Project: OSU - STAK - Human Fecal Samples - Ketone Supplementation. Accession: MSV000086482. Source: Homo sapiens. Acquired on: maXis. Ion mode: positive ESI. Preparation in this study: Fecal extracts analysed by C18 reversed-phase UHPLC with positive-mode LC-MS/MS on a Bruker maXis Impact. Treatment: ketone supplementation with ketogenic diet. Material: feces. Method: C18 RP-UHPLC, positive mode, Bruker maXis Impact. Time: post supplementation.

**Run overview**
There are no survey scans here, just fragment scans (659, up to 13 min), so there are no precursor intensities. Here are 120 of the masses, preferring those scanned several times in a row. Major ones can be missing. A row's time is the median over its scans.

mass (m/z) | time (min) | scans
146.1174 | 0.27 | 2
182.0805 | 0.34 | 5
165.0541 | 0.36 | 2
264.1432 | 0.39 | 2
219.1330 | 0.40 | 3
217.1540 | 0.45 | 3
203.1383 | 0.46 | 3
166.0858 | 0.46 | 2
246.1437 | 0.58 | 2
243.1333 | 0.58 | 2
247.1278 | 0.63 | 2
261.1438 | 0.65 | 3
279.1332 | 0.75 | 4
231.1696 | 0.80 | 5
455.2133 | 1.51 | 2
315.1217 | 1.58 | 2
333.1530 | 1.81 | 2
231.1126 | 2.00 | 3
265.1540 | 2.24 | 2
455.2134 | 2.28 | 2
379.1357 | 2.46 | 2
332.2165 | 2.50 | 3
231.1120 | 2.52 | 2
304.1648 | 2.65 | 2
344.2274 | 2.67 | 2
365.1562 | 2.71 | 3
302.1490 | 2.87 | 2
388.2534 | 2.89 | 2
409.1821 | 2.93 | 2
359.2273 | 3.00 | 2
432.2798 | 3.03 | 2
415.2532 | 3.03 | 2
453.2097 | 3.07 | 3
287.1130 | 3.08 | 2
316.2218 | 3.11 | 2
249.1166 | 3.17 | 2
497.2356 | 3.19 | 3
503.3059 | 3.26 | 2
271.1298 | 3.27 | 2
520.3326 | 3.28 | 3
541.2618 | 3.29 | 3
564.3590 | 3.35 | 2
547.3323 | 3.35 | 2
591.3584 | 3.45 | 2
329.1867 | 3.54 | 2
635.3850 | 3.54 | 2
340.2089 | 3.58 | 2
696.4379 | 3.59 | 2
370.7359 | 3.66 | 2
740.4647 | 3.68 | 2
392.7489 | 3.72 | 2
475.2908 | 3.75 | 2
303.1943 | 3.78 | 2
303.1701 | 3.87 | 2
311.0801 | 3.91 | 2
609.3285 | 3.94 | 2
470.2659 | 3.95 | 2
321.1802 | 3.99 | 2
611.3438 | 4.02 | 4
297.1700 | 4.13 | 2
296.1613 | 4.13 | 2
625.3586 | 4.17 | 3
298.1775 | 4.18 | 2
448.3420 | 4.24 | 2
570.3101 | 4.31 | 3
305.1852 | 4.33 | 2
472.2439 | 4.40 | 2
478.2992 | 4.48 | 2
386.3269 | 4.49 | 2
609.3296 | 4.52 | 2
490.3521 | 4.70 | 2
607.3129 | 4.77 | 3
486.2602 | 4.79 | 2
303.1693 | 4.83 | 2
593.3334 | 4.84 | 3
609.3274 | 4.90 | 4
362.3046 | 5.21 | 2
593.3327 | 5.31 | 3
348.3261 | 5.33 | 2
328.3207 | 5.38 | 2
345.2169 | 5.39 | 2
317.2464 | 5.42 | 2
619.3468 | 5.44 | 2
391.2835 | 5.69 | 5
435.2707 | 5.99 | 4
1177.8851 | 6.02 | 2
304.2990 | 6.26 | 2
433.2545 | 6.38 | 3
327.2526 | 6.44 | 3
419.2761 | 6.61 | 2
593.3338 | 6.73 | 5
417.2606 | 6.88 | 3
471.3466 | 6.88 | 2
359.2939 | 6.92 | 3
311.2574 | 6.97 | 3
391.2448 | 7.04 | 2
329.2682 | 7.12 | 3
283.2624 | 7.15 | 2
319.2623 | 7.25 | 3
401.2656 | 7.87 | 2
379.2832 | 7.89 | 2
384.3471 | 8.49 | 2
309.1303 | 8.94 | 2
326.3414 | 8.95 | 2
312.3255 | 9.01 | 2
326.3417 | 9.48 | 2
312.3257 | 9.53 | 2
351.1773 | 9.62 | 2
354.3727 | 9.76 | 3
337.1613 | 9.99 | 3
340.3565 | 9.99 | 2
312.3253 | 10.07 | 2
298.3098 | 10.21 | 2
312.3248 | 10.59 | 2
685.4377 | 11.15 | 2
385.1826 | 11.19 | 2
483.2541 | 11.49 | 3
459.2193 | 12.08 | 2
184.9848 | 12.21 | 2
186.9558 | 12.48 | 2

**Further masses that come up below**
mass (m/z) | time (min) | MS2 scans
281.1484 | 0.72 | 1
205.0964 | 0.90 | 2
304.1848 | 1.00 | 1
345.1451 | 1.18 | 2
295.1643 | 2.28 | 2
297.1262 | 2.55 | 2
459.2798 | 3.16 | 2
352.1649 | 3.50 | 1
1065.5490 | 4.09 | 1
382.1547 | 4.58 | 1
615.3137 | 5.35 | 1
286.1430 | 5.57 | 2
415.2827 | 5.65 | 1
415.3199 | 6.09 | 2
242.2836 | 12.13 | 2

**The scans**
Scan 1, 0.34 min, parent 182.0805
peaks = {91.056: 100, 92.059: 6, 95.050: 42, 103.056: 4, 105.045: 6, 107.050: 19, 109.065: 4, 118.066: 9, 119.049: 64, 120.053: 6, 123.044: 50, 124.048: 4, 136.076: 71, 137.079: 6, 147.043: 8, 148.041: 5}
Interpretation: Neutral formula C9H11NO3 ([M+H]+); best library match Tyrosine, SMILES NC(Cc1ccc(O)cc1)C(=O)O.
Peak formulas, by exact mass:
m/z 147.043 C9H7O2+ (H2O + NH3 lost)
m/z 136.076 C8H10NO+ tyrosine immonium
m/z 123.044 C7H7O2+ (C2H5NO lost)
m/z 119.049 C8H7O+ (CH5NO2 lost)
m/z 118.066 C8H8N+ (CH2O2 + H2O lost)
m/z 109.065 C7H9O+ (*Cc1ccc(O)cc1)
m/z 107.050 C7H7O+ hydroxybenzyl

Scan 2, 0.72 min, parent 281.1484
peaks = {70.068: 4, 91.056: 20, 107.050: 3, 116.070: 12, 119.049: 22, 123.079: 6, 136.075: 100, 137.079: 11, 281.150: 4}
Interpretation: Formula C14H20N2O4, ion [M+H]+. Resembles Tyrosyl-Valine (CC(C)C(NC(=O)C(N)Cc1ccc(O)cc1)C(=O)O) but not peak for peak; possibly an isomer.
Peak formulas, by exact mass:
m/z 281.150 precursor
m/z 136.075 C8H10NO+ (C6H11NO3 lost)
m/z 119.049 C8H7O+ (C6H14N2O3 lost)
m/z 116.070 C5H10NO2+ (C9H11NO2 lost)

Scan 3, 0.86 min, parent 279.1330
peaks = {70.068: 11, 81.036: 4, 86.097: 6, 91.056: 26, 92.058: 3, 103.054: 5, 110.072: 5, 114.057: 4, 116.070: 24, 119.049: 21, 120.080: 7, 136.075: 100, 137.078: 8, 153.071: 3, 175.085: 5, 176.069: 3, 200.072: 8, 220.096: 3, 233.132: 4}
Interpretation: Tentative: tyrosyl-proline (C14H18N2O4, [M+H]+), c1cc(O)ccc1CC(N)C(=O)N1CCCC1C(=O)O, or a close isomer.
Peak formulas, by exact mass:
m/z 136.075 C8H10NO+ (C6H9NO3 lost)
m/z 120.080 C8H10N+ (C6H9NO4 lost)
m/z 119.049 C8H7O+ (C6H12N2O3 lost)
m/z 116.070 C5H10NO2+ (C9H9NO2 lost)
m/z 86.097 C5H12N+ (C9H7NO4 lost)

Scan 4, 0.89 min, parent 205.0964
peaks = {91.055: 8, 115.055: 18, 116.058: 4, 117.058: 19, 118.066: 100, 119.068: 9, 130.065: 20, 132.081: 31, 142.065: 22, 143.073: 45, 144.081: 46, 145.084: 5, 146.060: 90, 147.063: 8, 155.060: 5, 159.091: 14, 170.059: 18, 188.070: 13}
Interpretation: Putatively Tryptophan (C11H12N2O2, [M+H]+): c1ccc2[nH]cc(CC(N)C(=O)O)c2c1.
Peak formulas, by exact mass:
m/z 188.070 C11H10NO2+ (NH3 lost)
m/z 170.059 C11H8NO+ (H2O + NH3 lost)
m/z 159.091 C10H11N2+ tryptophan immonium
m/z 146.060 C9H8NO+ (C2H5NO lost)
m/z 144.081 C10H10N+ (CH3NO2 lost)
m/z 143.073 C10H9N+•
m/z 142.065 C10H8N+ (CH5NO2 lost)
m/z 132.081 C9H10N+ (*Cc1c[nH]c2ccccc12)
m/z 130.065 C9H8N+ indolylmethyl (quinolinium)
m/z 118.066 C8H8N+ (*c1c[nH]c2ccccc12)
m/z 115.055 C9H7+ (C2H6N2O2 lost)

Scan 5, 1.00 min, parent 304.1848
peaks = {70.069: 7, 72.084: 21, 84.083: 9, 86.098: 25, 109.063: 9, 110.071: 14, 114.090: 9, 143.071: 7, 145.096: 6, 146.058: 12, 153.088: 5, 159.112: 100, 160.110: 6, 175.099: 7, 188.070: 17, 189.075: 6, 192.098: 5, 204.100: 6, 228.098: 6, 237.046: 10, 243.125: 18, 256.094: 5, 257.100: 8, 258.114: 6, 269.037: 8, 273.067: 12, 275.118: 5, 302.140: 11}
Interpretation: [M+H]+ of C13H25N3O5; a weak lead is Ser-Val-Val, CC(C)C(NC(=O)C(NC(=O)C(N)CO)C(C)C)C(=O)O or something close to it. A better scan would help confirm this.
Peak formulas, by exact mass:
m/z 192.098 C6H14N3O4+ (C7H12O lost)
m/z 159.112 C7H15N2O2+ (C6H11NO3 lost)
m/z 153.088 C4H13N2O4+ (C9H13NO lost)
m/z 145.096 C6H13N2O2+ (C7H13NO3 lost)
m/z 143.071 C7H11O3+ (C6H15N3O2 lost)
m/z 110.071 C5H8N3+ (C8H18O5 lost)

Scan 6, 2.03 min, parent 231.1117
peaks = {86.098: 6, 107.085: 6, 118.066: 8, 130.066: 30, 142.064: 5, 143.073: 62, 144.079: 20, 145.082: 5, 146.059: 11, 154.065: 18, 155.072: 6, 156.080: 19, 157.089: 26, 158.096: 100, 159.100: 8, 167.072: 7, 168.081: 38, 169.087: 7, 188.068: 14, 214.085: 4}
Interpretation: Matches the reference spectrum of Tetrahydroharman-3-carboxylic acid. Formula C13H14N2O2, ion [M+H]+, structure CC1NC(C(=O)O)Cc2c1[nH]c1ccccc21.
Peak formulas, by exact mass:
m/z 214.085 C13H12NO2+ (NH3 lost)
m/z 168.081 C12H10N+ (CH5NO2 lost)
m/z 158.096 C11H12N+ (C2H3NO2 lost)
m/z 157.089 C11H11N+•
m/z 156.080 C11H10N+ (C2H5NO2 lost)
m/z 154.065 C11H8N+ (C2H7NO2 lost)
m/z 143.073 C10H9N+•
m/z 142.064 C10H8N+ (C3H7NO2 lost)
m/z 130.066 C9H8N+ indolylmethyl (quinolinium)
m/z 118.066 C8H8N+ (C5H7NO2 lost)

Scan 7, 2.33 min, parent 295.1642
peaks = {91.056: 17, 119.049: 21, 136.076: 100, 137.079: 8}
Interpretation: [M+H]+ of C15H22N2O4: H-Tyr-Leu-OH, CC(C)CC(NC(=O)C(N)Cc1ccc(O)cc1)C(=O)O, or an isomer much like it.
Peak formulas, by exact mass:
m/z 136.076 C8H10NO+ (C7H13NO3 lost)
m/z 119.049 C8H7O+ (C7H16N2O3 lost)
Structure candidates for C15H22N2O4 [M+H]+, most likely first:
H-Tyr-Leu-OH, CC(C)CC(NC(=O)C(N)Cc1ccc(O)cc1)C(=O)O: 0.41
H-Tyr-Ile-OH, CCC(C)C(NC(=O)C(N)Cc1ccc(O)cc1)C(=O)O: 0.09
something else: 0.50

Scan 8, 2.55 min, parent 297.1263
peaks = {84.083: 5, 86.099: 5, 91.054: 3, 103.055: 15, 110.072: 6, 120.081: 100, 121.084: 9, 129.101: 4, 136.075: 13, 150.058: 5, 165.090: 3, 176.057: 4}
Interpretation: [M+H]+ of C14H20N2O3S; a weak lead is H-Phe-Met-OH, CSCCC(NC(=O)C(N)Cc1ccccc1)C(=O)O or something close to it.
Peak formulas, by exact mass:
m/z 150.058 C5H12NO2S+ (C9H9NO lost)
m/z 136.075 C8H10NO+ (C6H11NO2S lost)
m/z 120.081 C8H10N+ (C6H11NO3S lost)
m/z 103.055 C8H7+ (C6H14N2O3S lost)

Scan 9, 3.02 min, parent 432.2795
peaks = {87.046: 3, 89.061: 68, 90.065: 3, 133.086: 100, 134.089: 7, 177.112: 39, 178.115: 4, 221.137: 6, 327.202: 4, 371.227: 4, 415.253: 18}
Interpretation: [M+NH4]+ of C18H38O10, probably Nonaethylene glycol, OCCOCCOCCOCCOCCOCCOCCOCCOCCO.
Peak formulas, by exact mass:
m/z 415.253 C18H39O10+ (NH3 lost)
m/z 371.227 C16H35O9+ (*OCCOCCOCCOCCOCCOCCOCCOCCO)
m/z 221.137 C10H21O5+ (*CCOCCOCCOCCOCCO)
m/z 177.112 C8H17O4+ (*CCOCCOCCOCCO)
m/z 133.086 C6H13O3+ (*CCOCCOCCO)
Structure candidates for C18H38O10 [M+NH4]+, most likely first:
Nonaethylene glycol, OCCOCCOCCOCCOCCOCCOCCOCCOCCO: 0.87
something else: 0.13

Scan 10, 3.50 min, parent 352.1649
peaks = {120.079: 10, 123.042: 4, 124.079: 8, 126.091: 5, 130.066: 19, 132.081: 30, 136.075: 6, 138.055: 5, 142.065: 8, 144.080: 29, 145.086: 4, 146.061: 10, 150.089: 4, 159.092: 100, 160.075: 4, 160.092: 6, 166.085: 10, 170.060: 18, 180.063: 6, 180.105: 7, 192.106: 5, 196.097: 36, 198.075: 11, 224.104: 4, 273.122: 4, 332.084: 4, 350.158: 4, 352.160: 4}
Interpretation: [M+H]+ of C20H21N3O3. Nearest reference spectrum Trp-Phe, NC(Cc1c[nH]c2ccccc12)C(=O)NC(Cc1ccccc1)C(=O)O; the fit is partial, so an isomer is as likely.
Peak formulas, by exact mass:
m/z 170.060 C11H8NO+ (C9H14N2O2 lost)
m/z 159.092 C10H11N2+ (C10H11NO3 lost)
m/z 144.080 C10H10N+
m/z 142.065 C10H8N+
m/z 136.075 C8H10NO+
m/z 132.081 C9H10N+
m/z 130.066 C9H8N+

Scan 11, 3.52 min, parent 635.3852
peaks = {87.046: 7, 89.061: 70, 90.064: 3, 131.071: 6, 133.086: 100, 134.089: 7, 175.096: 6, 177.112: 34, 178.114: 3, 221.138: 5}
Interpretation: [M+H]+ of C28H58O15, probably HO-PEG14-OH, OCCOCCOCCOCCOCCOCCOCCOCCOCCOCCOCCOCCOCCOCCO. Likely class: Organooxygen compounds.
Peak formulas, by exact mass:
m/z 221.138 C10H21O5+ (*CCOCCOCCOCCOCCO)
m/z 177.112 C8H17O4+ (*CCOCCOCCOCCO)
m/z 175.096 C8H15O4+
m/z 133.086 C6H13O3+ (*CCOCCOCCO)
m/z 131.071 C6H11O3+
Structure candidates for C28H58O15 [M+H]+, most likely first:
HO-PEG14-OH, OCCOCCOCCOCCOCCOCCOCCOCCOCCOCCOCCOCCOCCOCCO: 0.82
something else: 0.18

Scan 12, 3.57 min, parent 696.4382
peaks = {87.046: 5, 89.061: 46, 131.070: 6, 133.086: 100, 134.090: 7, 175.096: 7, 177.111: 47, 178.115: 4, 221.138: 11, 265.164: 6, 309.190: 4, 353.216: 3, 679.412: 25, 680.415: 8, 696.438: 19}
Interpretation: [M+NH4]+ of C30H62O16, probably HO-PEG15-OH, OCCOCCOCCOCCOCCOCCOCCOCCOCCOCCOCCOCCOCCOCCOCCO. Likely class: Organooxygen compounds.
Peak formulas, by exact mass:
m/z 696.438 precursor
m/z 679.412 C30H63O16+ (NH3 lost)
m/z 309.190 C14H29O7+ (*CCOCCOCCOCCOCCOCCOCCO)
m/z 265.164 C12H25O6+ (*CCOCCOCCOCCOCCOCCO)
m/z 221.138 C10H21O5+ (*CCOCCOCCOCCOCCO)
m/z 177.111 C8H17O4+ (*CCOCCOCCOCCO)
m/z 175.096 C8H15O4+
m/z 133.086 C6H13O3+ (*CCOCCOCCO)
m/z 131.070 C6H11O3+
Structure candidates for C30H62O16 [M+NH4]+, most likely first:
HO-PEG15-OH, OCCOCCOCCOCCOCCOCCOCCOCCOCCOCCOCCOCCOCCOCCOCCO: 0.76
something else: 0.24

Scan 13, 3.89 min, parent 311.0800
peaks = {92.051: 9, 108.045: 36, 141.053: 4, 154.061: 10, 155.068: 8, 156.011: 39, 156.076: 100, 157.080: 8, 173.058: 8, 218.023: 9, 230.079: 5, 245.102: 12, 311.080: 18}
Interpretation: [M+H]+ of C12H14N4O4S, probably Sulfadimethoxine, COc1cc(NS(=O)(=O)c2ccc(N)cc2)nc(OC)n1. Likely class: Benzene and substituted derivatives.
Peak formulas, by exact mass:
m/z 311.080 precursor
m/z 245.102 C12H13N4O2+ (H2O2S lost)
m/z 218.023 C6H8N3O4S+ (*S(=O)(=O)Nc1cc(OC)nc(OC)n1)
m/z 156.076 C6H10N3O2+ (*Nc1cc(OC)nc(OC)n1)
m/z 156.011 C6H6NO2S+ (*S(=O)(=O)c1ccc(N)cc1)
m/z 154.061 C6H8N3O2+ (*Nc1cc(OC)nc(OC)n1)
m/z 108.045 C6H6NO+
Structure candidates for C12H14N4O4S [M+H]+, most likely first:
Sulfadimethoxine, COc1cc(NS(=O)(=O)c2ccc(N)cc2)nc(OC)n1: 0.79
sulphamoprine, COc1cc(OC)nc(NS(=O)(=O)c2ccc(N)cc2)n1: 0.09
Sulfadoxine, COc1ncnc(NS(=O)(=O)c2ccc(N)cc2)c1OC: 0.05
something else: 0.07

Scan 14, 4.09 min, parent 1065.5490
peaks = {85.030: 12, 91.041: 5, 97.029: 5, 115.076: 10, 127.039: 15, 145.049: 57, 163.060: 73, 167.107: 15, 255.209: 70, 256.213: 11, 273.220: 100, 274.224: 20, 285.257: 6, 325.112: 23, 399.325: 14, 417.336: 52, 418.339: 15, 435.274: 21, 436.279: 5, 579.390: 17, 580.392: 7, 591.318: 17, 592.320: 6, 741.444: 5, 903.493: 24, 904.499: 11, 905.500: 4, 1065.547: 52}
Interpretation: [M+H-H2O]+ of C51H86O24: Tomatoside A, CC(CCC1(O)OC2CC3C4CCC5CC(OC6OC(CO)C(OC7OC(CO)C(O)C(O)C7OC7OC(CO)C(O)C(O)C7O)C(O)C6O)CCC5(C)C4CCC3(C)C2C1C)COC1OC(CO)C(O)C(O)C1O, or an isomer much like it.
Peak formulas, by exact mass:
m/z 1065.547 precursor
m/z 903.493 C45H75O18+ (C6H10O5 lost)
m/z 741.444 C39H65O13+
m/z 591.318 C32H47O10+
m/z 435.274 C25H39O6+
m/z 417.336 C27H45O3+
m/z 399.325 C27H43O2+
m/z 325.112 C12H21O10+
m/z 285.257 C21H33+
m/z 273.220 C19H29O+
m/z 255.209 C19H27+
m/z 167.107 C10H15O2+
m/z 163.060 C6H11O5+
m/z 145.049 C6H9O4+
m/z 127.039 C6H7O3+

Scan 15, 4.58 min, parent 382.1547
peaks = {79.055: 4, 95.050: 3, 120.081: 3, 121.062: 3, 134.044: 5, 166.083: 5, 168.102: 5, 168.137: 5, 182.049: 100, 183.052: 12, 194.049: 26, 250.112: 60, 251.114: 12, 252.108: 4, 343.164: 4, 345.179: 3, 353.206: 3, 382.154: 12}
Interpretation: [M+H]+ of C16H23N5O4S, probably CSc1nc(NCC=C(C)C)c2ncn(C3OC(CO)C(O)C3O)c2n1.
Peak formulas, by exact mass:
m/z 382.154 precursor
m/z 250.112 C11H16N5S+ (*n1cnc2c(NCC=C(C)C)nc(SC)nc21)
m/z 194.049 C7H8N5S+ (C9H16O4 lost)
m/z 168.137 C10H18NO+
m/z 168.102 C9H14NO2+
m/z 166.083 C4H12N3O4+
m/z 134.044 C4H8NO4+
Structure candidates for C16H23N5O4S [M+H]+, most likely first:
CSc1nc(NCC=C(C)C)c2ncn(C3OC(CO)C(O)C3O)c2n1: 0.73
something else: 0.27

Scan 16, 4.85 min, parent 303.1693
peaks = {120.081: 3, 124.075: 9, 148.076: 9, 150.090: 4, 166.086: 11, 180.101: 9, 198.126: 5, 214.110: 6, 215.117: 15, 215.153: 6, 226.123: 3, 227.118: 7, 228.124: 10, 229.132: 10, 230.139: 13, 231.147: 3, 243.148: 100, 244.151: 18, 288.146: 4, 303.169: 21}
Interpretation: [M+H]+ of C17H22N2O3; a weak lead is CCC1=C(C)C(=O)NC1=Cc1[nH]c(C)c(CCC(=O)O)c1C or something close to it. Likely class: Tetrapyrroles and derivatives.
Peak formulas, by exact mass:
m/z 303.169 precursor
m/z 243.148 C15H19N2O+ (C2H4O2 lost)
m/z 229.132 C14H17N2O+ (C3H6O2 lost)
m/z 228.124 C14H16N2O+•
m/z 227.118 C14H15N2O+ (C3H8O2 lost)
m/z 215.153 C14H19N2+ (C3H4O3 lost)
m/z 215.117 C13H15N2O+ (C4H8O2 lost)
m/z 180.101 C10H14NO2+ (C7H9NO lost)
m/z 166.086 C9H12NO2+ (C8H11NO lost)
m/z 148.076 C9H10NO+ (C8H13NO2 lost)
m/z 124.075 C7H10NO+ (C10H13NO2 lost)
Structure candidates for C17H22N2O3 [M+H]+, most likely first:
CCC1=C(C)C(=O)NC1=Cc1[nH]c(C)c(CCC(=O)O)c1C: 0.10
CCC1=C(CC)C(=Cc2[nH]cc(CCC(=O)O)c2C)NC1=O: 0.04
CCC1=C(C)C(=O)NC1=Cc1cc(C)c(CCCC(=O)O)[nH]1: 0.03
something else: 0.83

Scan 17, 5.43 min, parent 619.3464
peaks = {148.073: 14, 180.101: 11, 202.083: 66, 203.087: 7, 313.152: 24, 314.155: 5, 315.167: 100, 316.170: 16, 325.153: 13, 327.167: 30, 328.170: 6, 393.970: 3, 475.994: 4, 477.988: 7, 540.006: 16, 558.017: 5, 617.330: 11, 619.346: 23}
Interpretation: [M+Na]+ of C33H48N4O6, probably Stercobilinogen, CCC1C(=O)NC(Cc2[nH]c(Cc3[nH]c(CC4NC(=O)C(C)C4CC)c(C)c3CCC(=O)O)c(CCC(=O)O)c2C)C1C.
Peak formulas, by exact mass:
m/z 619.346 precursor
m/z 202.083 C10H13NNaO2+
m/z 180.101 C10H14NO2+
m/z 148.073 C7H11NNaO+
Structure candidates for C33H48N4O6 [M+Na]+, most likely first:
Stercobilinogen, CCC1C(=O)NC(Cc2[nH]c(Cc3[nH]c(CC4NC(=O)C(C)C4CC)c(C)c3CCC(=O)O)c(CCC(=O)O)c2C)C1C: 0.71
something else: 0.29

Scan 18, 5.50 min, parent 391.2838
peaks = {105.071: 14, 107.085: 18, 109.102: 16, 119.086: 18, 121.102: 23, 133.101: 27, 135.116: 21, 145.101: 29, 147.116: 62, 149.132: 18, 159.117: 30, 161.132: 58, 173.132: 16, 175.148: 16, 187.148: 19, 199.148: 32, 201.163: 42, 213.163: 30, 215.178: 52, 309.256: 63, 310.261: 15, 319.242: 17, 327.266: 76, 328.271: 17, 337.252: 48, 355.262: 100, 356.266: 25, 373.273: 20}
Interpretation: 12-Ketolithocholic acid, C24H38O4, [M+H]+, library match (level 2). SMILES CC(CCC(=O)O)C1CCC2C3CCC4CC(O)CCC4(C)C3CC(=O)C12C.
Peak formulas, by exact mass:
m/z 373.273 C24H37O3+ (H2O lost)
m/z 355.262 C24H35O2+ (2 H2O lost)
m/z 337.252 C24H33O+ (3 H2O lost)
m/z 327.266 C23H35O+ (CH2O2 + H2O lost)
m/z 319.242 C24H31+
m/z 309.256 C23H33+
m/z 215.178 C16H23+ (C8H16O4 lost)
m/z 213.163 C16H21+ (C8H18O4 lost)
m/z 201.163 C15H21+ (C9H18O4 lost)
m/z 199.148 C15H19+ (C9H20O4 lost)
m/z 187.148 C14H19+
m/z 175.148 C13H19+
m/z 173.132 C13H17+
m/z 161.132 C12H17+
m/z 159.117 C12H15+
m/z 149.132 C11H17+
m/z 147.116 C11H15+
m/z 145.101 C11H13+
m/z 135.116 C10H15+
m/z 133.101 C10H13+
m/z 121.102 C9H13+
m/z 119.086 C9H11+
m/z 109.102 C8H13+
m/z 107.085 C8H11+

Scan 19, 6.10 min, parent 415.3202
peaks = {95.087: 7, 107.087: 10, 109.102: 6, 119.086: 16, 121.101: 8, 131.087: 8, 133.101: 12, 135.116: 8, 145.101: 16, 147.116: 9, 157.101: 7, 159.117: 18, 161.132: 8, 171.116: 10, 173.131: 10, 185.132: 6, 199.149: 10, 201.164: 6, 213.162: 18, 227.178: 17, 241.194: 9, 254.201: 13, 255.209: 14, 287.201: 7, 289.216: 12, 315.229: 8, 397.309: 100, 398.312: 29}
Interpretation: [M+H-2H2O]+ of trihydroxycholestanoic acid (C27H46O5); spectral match. CC(CCCC(C)C1CCC2C3C(O)CC4CC(O)CCC4(C)C3CC(O)C12C)C(=O)O.
Peak formulas, by exact mass:
m/z 397.309 C27H41O2+ (H2O lost)
m/z 289.216 C19H29O2+ (C8H14O lost)
m/z 287.201 C19H27O2+ (C8H16O lost)
m/z 255.209 C19H27+ (C8H16O3 lost)
m/z 254.201 C19H26+•
m/z 241.194 C18H25+ (C9H18O3 lost)
m/z 227.178 C17H23+ (C10H20O3 lost)
m/z 201.164 C15H21+
m/z 199.149 C15H19+
m/z 185.132 C14H17+
m/z 171.116 C13H15+
m/z 161.132 C12H17+
m/z 159.117 C12H15+
m/z 157.101 C12H13+
m/z 147.116 C11H15+
m/z 145.101 C11H13+
m/z 135.116 C10H15+
m/z 133.101 C10H13+
m/z 121.101 C9H13+
m/z 119.086 C9H11+
m/z 109.102 C8H13+

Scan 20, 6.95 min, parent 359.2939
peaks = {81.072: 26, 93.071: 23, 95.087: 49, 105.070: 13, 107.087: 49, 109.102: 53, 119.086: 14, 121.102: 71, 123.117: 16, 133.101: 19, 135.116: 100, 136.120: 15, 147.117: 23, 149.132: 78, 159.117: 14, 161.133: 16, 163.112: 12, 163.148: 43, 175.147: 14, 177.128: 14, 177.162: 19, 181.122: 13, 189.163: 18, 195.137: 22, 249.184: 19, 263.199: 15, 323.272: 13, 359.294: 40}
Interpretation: Tentatively Lithocholic acid, CC(CCC(=O)O)C1CCC2C3CCC4CC(O)CCC4(C)C3CCC12C (C24H40O3, [M+H-H2O]+). Likely class: Steroids and steroid derivatives.
Peak formulas, by exact mass:
m/z 359.294 precursor
m/z 323.272 C24H35+ (2 H2O lost)
m/z 263.199 C17H27O2+ (C7H12 lost)
m/z 249.184 C16H25O2+ (C8H14 lost)
m/z 195.137 C12H19O2+ (C12H20 lost)
m/z 189.163 C14H21+ (C10H18O2 lost)
m/z 181.122 C11H17O2+ (C13H22 lost)
m/z 177.128 C12H17O+ (C12H22O lost)
m/z 175.147 C13H19+ (C11H20O2 lost)
m/z 163.148 C12H19+ (C12H20O2 lost)
m/z 163.112 C11H15O+ (C13H24O lost)
m/z 161.133 C12H17+ (C12H22O2 lost)
m/z 159.117 C12H15+
m/z 149.132 C11H17+
m/z 147.117 C11H15+
m/z 135.116 C10H15+
m/z 133.101 C10H13+
m/z 123.117 C9H15+
m/z 121.102 C9H13+
m/z 119.086 C9H11+
m/z 109.102 C8H13+
m/z 105.070 C8H9+
m/z 93.071 C7H9+
Structure candidates for C24H40O3 [M+H-H2O]+, most likely first:
Lithocholic acid, CC(CCC(=O)O)C1CCC2C3CCC4CC(O)CCC4(C)C3CCC12C: 0.60
CC(CCC(=O)O)C1CCC2C3CCC4CCCC(O)C4(C)C3CCC12C: 0.04
7alpha-Hydroxy-5beta-cholan-24-oic Acid, CC(CCC(=O)O)C1CCC2C3C(O)CC4CCCCC4(C)C3CCC12C: 0.03
something else: 0.33

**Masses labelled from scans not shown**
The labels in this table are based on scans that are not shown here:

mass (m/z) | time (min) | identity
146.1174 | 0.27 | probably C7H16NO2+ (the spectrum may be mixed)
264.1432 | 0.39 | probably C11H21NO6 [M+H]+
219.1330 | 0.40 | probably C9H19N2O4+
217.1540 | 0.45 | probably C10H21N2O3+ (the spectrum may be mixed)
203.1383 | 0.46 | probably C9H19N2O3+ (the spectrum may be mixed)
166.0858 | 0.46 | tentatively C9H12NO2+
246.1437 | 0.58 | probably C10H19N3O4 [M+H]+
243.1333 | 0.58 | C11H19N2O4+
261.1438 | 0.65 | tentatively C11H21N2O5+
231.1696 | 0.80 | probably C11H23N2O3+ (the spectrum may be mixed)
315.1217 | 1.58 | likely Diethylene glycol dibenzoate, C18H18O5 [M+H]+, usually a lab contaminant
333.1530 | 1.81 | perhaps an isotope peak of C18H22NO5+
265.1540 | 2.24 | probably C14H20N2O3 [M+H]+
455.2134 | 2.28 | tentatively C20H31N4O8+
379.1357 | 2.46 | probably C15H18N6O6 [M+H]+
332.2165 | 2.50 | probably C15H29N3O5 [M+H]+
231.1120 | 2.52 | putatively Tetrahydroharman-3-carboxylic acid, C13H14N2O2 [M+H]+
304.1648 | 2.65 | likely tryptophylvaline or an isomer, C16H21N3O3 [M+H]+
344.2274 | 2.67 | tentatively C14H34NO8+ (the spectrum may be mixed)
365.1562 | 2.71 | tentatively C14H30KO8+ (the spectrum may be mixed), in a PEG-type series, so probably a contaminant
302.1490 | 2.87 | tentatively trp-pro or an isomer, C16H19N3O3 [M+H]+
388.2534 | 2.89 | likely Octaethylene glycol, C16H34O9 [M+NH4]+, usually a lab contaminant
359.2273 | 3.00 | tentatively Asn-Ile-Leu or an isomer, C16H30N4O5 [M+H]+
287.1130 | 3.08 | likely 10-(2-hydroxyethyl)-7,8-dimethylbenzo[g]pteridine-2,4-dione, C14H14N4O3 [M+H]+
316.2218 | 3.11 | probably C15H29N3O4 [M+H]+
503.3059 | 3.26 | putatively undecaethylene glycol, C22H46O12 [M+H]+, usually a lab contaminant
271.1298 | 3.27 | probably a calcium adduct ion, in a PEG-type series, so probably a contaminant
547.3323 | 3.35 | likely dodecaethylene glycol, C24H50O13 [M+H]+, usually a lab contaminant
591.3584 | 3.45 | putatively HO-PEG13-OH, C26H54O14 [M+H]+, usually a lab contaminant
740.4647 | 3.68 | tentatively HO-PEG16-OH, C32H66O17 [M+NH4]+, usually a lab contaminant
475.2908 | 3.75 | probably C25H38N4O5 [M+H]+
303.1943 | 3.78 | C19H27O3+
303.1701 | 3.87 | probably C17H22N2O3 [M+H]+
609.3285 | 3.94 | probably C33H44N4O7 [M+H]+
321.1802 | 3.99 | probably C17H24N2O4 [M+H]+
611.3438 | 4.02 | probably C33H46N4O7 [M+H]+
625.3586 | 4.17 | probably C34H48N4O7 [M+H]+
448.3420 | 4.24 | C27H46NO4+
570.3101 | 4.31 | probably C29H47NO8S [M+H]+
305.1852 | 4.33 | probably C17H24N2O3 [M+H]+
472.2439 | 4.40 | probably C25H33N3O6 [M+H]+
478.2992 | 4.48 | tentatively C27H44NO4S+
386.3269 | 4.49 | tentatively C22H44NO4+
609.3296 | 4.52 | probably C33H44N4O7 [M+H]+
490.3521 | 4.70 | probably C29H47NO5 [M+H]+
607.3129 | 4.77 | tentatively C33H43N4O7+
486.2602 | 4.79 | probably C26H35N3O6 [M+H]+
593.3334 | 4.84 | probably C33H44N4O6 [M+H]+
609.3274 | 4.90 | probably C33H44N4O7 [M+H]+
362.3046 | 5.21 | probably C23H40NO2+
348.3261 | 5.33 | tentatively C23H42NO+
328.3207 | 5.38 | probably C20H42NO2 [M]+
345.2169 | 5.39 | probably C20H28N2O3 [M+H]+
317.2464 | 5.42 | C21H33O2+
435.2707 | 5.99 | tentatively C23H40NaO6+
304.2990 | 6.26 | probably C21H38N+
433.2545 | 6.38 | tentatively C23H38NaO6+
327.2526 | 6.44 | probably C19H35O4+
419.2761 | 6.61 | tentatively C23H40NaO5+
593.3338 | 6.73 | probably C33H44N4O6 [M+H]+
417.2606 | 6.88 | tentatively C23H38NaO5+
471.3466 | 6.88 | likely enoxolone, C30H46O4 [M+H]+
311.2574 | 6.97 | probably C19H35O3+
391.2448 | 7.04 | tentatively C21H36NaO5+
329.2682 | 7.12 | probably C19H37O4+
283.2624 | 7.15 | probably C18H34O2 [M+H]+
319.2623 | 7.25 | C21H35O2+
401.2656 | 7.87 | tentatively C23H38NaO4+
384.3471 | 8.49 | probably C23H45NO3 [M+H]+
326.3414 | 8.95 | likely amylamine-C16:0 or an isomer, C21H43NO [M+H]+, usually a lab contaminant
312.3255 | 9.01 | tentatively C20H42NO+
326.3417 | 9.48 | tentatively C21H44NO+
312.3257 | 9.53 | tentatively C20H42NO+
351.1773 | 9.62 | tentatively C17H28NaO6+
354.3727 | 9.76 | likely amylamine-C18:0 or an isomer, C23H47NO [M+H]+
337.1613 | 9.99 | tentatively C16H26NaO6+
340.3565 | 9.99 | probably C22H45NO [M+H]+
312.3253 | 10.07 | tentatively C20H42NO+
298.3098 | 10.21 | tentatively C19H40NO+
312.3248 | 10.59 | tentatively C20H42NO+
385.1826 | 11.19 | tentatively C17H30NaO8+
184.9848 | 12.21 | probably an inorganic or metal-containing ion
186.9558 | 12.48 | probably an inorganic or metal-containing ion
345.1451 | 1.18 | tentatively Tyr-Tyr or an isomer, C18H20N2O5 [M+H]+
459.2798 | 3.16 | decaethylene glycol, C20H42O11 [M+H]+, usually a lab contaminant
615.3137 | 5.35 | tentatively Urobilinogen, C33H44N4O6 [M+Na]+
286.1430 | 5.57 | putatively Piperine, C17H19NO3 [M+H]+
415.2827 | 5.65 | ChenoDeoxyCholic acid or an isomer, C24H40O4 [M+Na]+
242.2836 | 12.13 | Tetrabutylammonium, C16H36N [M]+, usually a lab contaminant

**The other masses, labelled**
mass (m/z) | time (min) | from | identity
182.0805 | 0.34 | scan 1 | putatively Tyrosine, C9H11NO3 [M+H]+
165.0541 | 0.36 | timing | probably [M+H-NH3]+ of the molecule that gives 182.0805 (putatively Tyrosine)
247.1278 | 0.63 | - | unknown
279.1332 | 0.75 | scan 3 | tentatively tyrosyl-proline or an isomer, C14H18N2O4 [M+H]+
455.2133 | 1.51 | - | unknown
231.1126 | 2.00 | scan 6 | putatively Tetrahydroharman-3-carboxylic acid, C13H14N2O2 [M+H]+
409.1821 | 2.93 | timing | probably [M+K]+ of the molecule that gives 388.2534 (likely Octaethylene glycol), usually a lab contaminant
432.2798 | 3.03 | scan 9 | likely Nonaethylene glycol, C18H38O10 [M+NH4]+, usually a lab contaminant
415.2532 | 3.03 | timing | probably [M+H]+ of the molecule that gives 432.2798 (likely Nonaethylene glycol), usually a lab contaminant
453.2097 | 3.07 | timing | probably [M+K]+ of the molecule that gives 432.2798 (likely Nonaethylene glycol), usually a lab contaminant
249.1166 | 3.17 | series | probably an ethoxylated polymer, in a series 44.026 Da apart in neutral mass
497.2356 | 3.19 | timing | probably [M+K]+ of the molecule that gives 459.2798 (decaethylene glycol), usually a lab contaminant
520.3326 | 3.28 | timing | probably [M+NH4]+ of the molecule that gives 503.3059 (putatively undecaethylene glycol), usually a lab contaminant
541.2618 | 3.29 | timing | probably [M+K]+ of the molecule that gives 503.3059 (putatively undecaethylene glycol), usually a lab contaminant
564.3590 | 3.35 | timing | probably [M+NH4]+ of the molecule that gives 547.3323 (likely dodecaethylene glycol), usually a lab contaminant
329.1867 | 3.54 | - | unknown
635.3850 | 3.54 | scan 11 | likely HO-PEG14-OH, C28H58O15 [M+H]+, usually a lab contaminant
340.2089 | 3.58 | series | probably an ethoxylated polymer, in a series 44.026 Da apart in neutral mass
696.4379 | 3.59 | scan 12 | likely HO-PEG15-OH, C30H62O16 [M+NH4]+, usually a lab contaminant
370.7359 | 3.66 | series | probably an ethoxylated polymer, in a series 44.026 Da apart in neutral mass
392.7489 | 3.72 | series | probably an ethoxylated polymer, in a series 44.026 Da apart in neutral mass
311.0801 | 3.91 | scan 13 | likely Sulfadimethoxine, C12H14N4O4S [M+H]+, often an added standard
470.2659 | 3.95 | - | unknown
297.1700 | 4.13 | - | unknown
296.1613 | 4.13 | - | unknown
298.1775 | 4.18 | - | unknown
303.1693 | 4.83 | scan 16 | tentatively CCC1=C(C)C(=O)NC1=Cc1[nH]c(C)c(CCC(=O)O)c1C or an isomer, C17H22N2O3 [M+H]+
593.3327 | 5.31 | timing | probably [M+H]+ of the molecule that gives 615.3137 (tentatively Urobilinogen)
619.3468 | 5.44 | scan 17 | likely Stercobilinogen, C33H48N4O6 [M+Na]+
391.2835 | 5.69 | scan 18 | putatively 12-Ketolithocholic acid, C24H38O4 [M+H]+
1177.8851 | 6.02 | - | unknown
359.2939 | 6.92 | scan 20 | tentatively Lithocholic acid, C24H40O3 [M+H-H2O]+
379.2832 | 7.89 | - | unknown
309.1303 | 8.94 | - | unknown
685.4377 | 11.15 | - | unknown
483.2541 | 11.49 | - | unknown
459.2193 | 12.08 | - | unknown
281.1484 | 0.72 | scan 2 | tentatively Tyrosyl-Valine or an isomer, C14H20N2O4 [M+H]+
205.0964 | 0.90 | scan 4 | putatively Tryptophan, C11H12N2O2 [M+H]+
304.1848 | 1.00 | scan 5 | tentatively Ser-Val-Val or an isomer, C13H25N3O5 [M+H]+
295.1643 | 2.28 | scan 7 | H-Tyr-Leu-OH or an isomer, C15H22N2O4 [M+H]+
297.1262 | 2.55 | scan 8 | tentatively H-Phe-Met-OH or an isomer, C14H20N2O3S [M+H]+
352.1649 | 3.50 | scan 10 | tentatively Trp-Phe or an isomer, C20H21N3O3 [M+H]+
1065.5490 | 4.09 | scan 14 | Tomatoside A or an isomer, C51H86O24 [M+H-H2O]+
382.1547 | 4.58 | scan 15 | likely CSc1nc(NCC=C(C)C)c2ncn(C3OC(CO)C(O)C3O)c2n1, C16H23N5O4S [M+H]+
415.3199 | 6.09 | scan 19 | putatively trihydroxycholestanoic acid, C27H46O5 [M+H-2H2O]+

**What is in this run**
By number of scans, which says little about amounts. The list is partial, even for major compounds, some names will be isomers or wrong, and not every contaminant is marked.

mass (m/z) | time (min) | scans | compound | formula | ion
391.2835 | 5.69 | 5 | putatively 12-Ketolithocholic acid | C24H38O4 | [M+H]+
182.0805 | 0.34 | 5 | putatively Tyrosine | C9H11NO3 | [M+H]+
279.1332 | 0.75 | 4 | tentatively tyrosyl-proline or an isomer | C14H18N2O4 | [M+H]+
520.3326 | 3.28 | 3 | putatively undecaethylene glycol, usually a lab contaminant | C22H46O12 | probably [M+NH4]+
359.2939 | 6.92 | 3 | tentatively Lithocholic acid | C24H40O3 | [M+H-H2O]+
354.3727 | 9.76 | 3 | likely amylamine-C18:0 or an isomer | C23H47NO | [M+H]+
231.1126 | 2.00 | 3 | putatively Tetrahydroharman-3-carboxylic acid | C13H14N2O2 | [M+H]+
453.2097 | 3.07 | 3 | likely Nonaethylene glycol, usually a lab contaminant | C18H38O10 | probably [M+K]+
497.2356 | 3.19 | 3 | decaethylene glycol, usually a lab contaminant | C20H42O11 | probably [M+K]+
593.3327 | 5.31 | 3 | tentatively Urobilinogen | C33H44N4O6 | probably [M+H]+
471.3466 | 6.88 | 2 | likely enoxolone | C30H46O4 | [M+H]+
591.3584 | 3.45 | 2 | putatively HO-PEG13-OH, usually a lab contaminant | C26H54O14 | [M+H]+
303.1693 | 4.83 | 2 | tentatively CCC1=C(C)C(=O)NC1=Cc1[nH]c(C)c(CCC(=O)O)c1C or an isomer | C17H22N2O3 | [M+H]+
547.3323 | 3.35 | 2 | likely dodecaethylene glycol, usually a lab contaminant | C24H50O13 | [M+H]+
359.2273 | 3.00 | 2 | tentatively Asn-Ile-Leu or an isomer | C16H30N4O5 | [M+H]+
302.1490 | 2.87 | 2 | tentatively trp-pro or an isomer | C16H19N3O3 | [M+H]+
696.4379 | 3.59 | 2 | likely HO-PEG15-OH, usually a lab contaminant | C30H62O16 | [M+NH4]+
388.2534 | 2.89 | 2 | likely Octaethylene glycol, usually a lab contaminant | C16H34O9 | [M+NH4]+
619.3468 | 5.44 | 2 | likely Stercobilinogen | C33H48N4O6 | [M+Na]+
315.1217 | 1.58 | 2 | likely Diethylene glycol dibenzoate, usually a lab contaminant | C18H18O5 | [M+H]+
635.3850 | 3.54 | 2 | likely HO-PEG14-OH, usually a lab contaminant | C28H58O15 | [M+H]+
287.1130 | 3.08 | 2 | likely 10-(2-hydroxyethyl)-7,8-dimethylbenzo[g]pteridine-2,4-dione | C14H14N4O3 | [M+H]+
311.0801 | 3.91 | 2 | likely Sulfadimethoxine, often an added standard | C12H14N4O4S | [M+H]+
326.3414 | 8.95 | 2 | likely amylamine-C16:0 or an isomer, usually a lab contaminant | C21H43NO | [M+H]+
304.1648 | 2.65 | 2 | likely tryptophylvaline or an isomer | C16H21N3O3 | [M+H]+
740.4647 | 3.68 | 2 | tentatively HO-PEG16-OH, usually a lab contaminant | C32H66O17 | [M+NH4]+
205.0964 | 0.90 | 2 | putatively Tryptophan | C11H12N2O2 | [M+H]+
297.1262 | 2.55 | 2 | tentatively H-Phe-Met-OH or an isomer | C14H20N2O3S | [M+H]+
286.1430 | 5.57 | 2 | putatively Piperine | C17H19NO3 | [M+H]+
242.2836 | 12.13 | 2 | Tetrabutylammonium, usually a lab contaminant | C16H36N | [M]+
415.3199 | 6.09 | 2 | putatively trihydroxycholestanoic acid | C27H46O5 | [M+H-2H2O]+
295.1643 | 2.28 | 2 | H-Tyr-Leu-OH or an isomer | C15H22N2O4 | [M+H]+
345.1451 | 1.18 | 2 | tentatively Tyr-Tyr or an isomer | C18H20N2O5 | [M+H]+
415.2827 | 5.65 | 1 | ChenoDeoxyCholic acid or an isomer | C24H40O4 | [M+Na]+
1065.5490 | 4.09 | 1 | Tomatoside A or an isomer | C51H86O24 | [M+H-H2O]+
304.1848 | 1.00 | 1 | tentatively Ser-Val-Val or an isomer | C13H25N3O5 | [M+H]+
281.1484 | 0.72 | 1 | tentatively Tyrosyl-Valine or an isomer | C14H20N2O4 | [M+H]+
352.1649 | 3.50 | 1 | tentatively Trp-Phe or an isomer | C20H21N3O3 | [M+H]+
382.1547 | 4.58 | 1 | likely CSc1nc(NCC=C(C)C)c2ncn(C3OC(CO)C(O)C3O)c2n1 | C16H23N5O4S | [M+H]+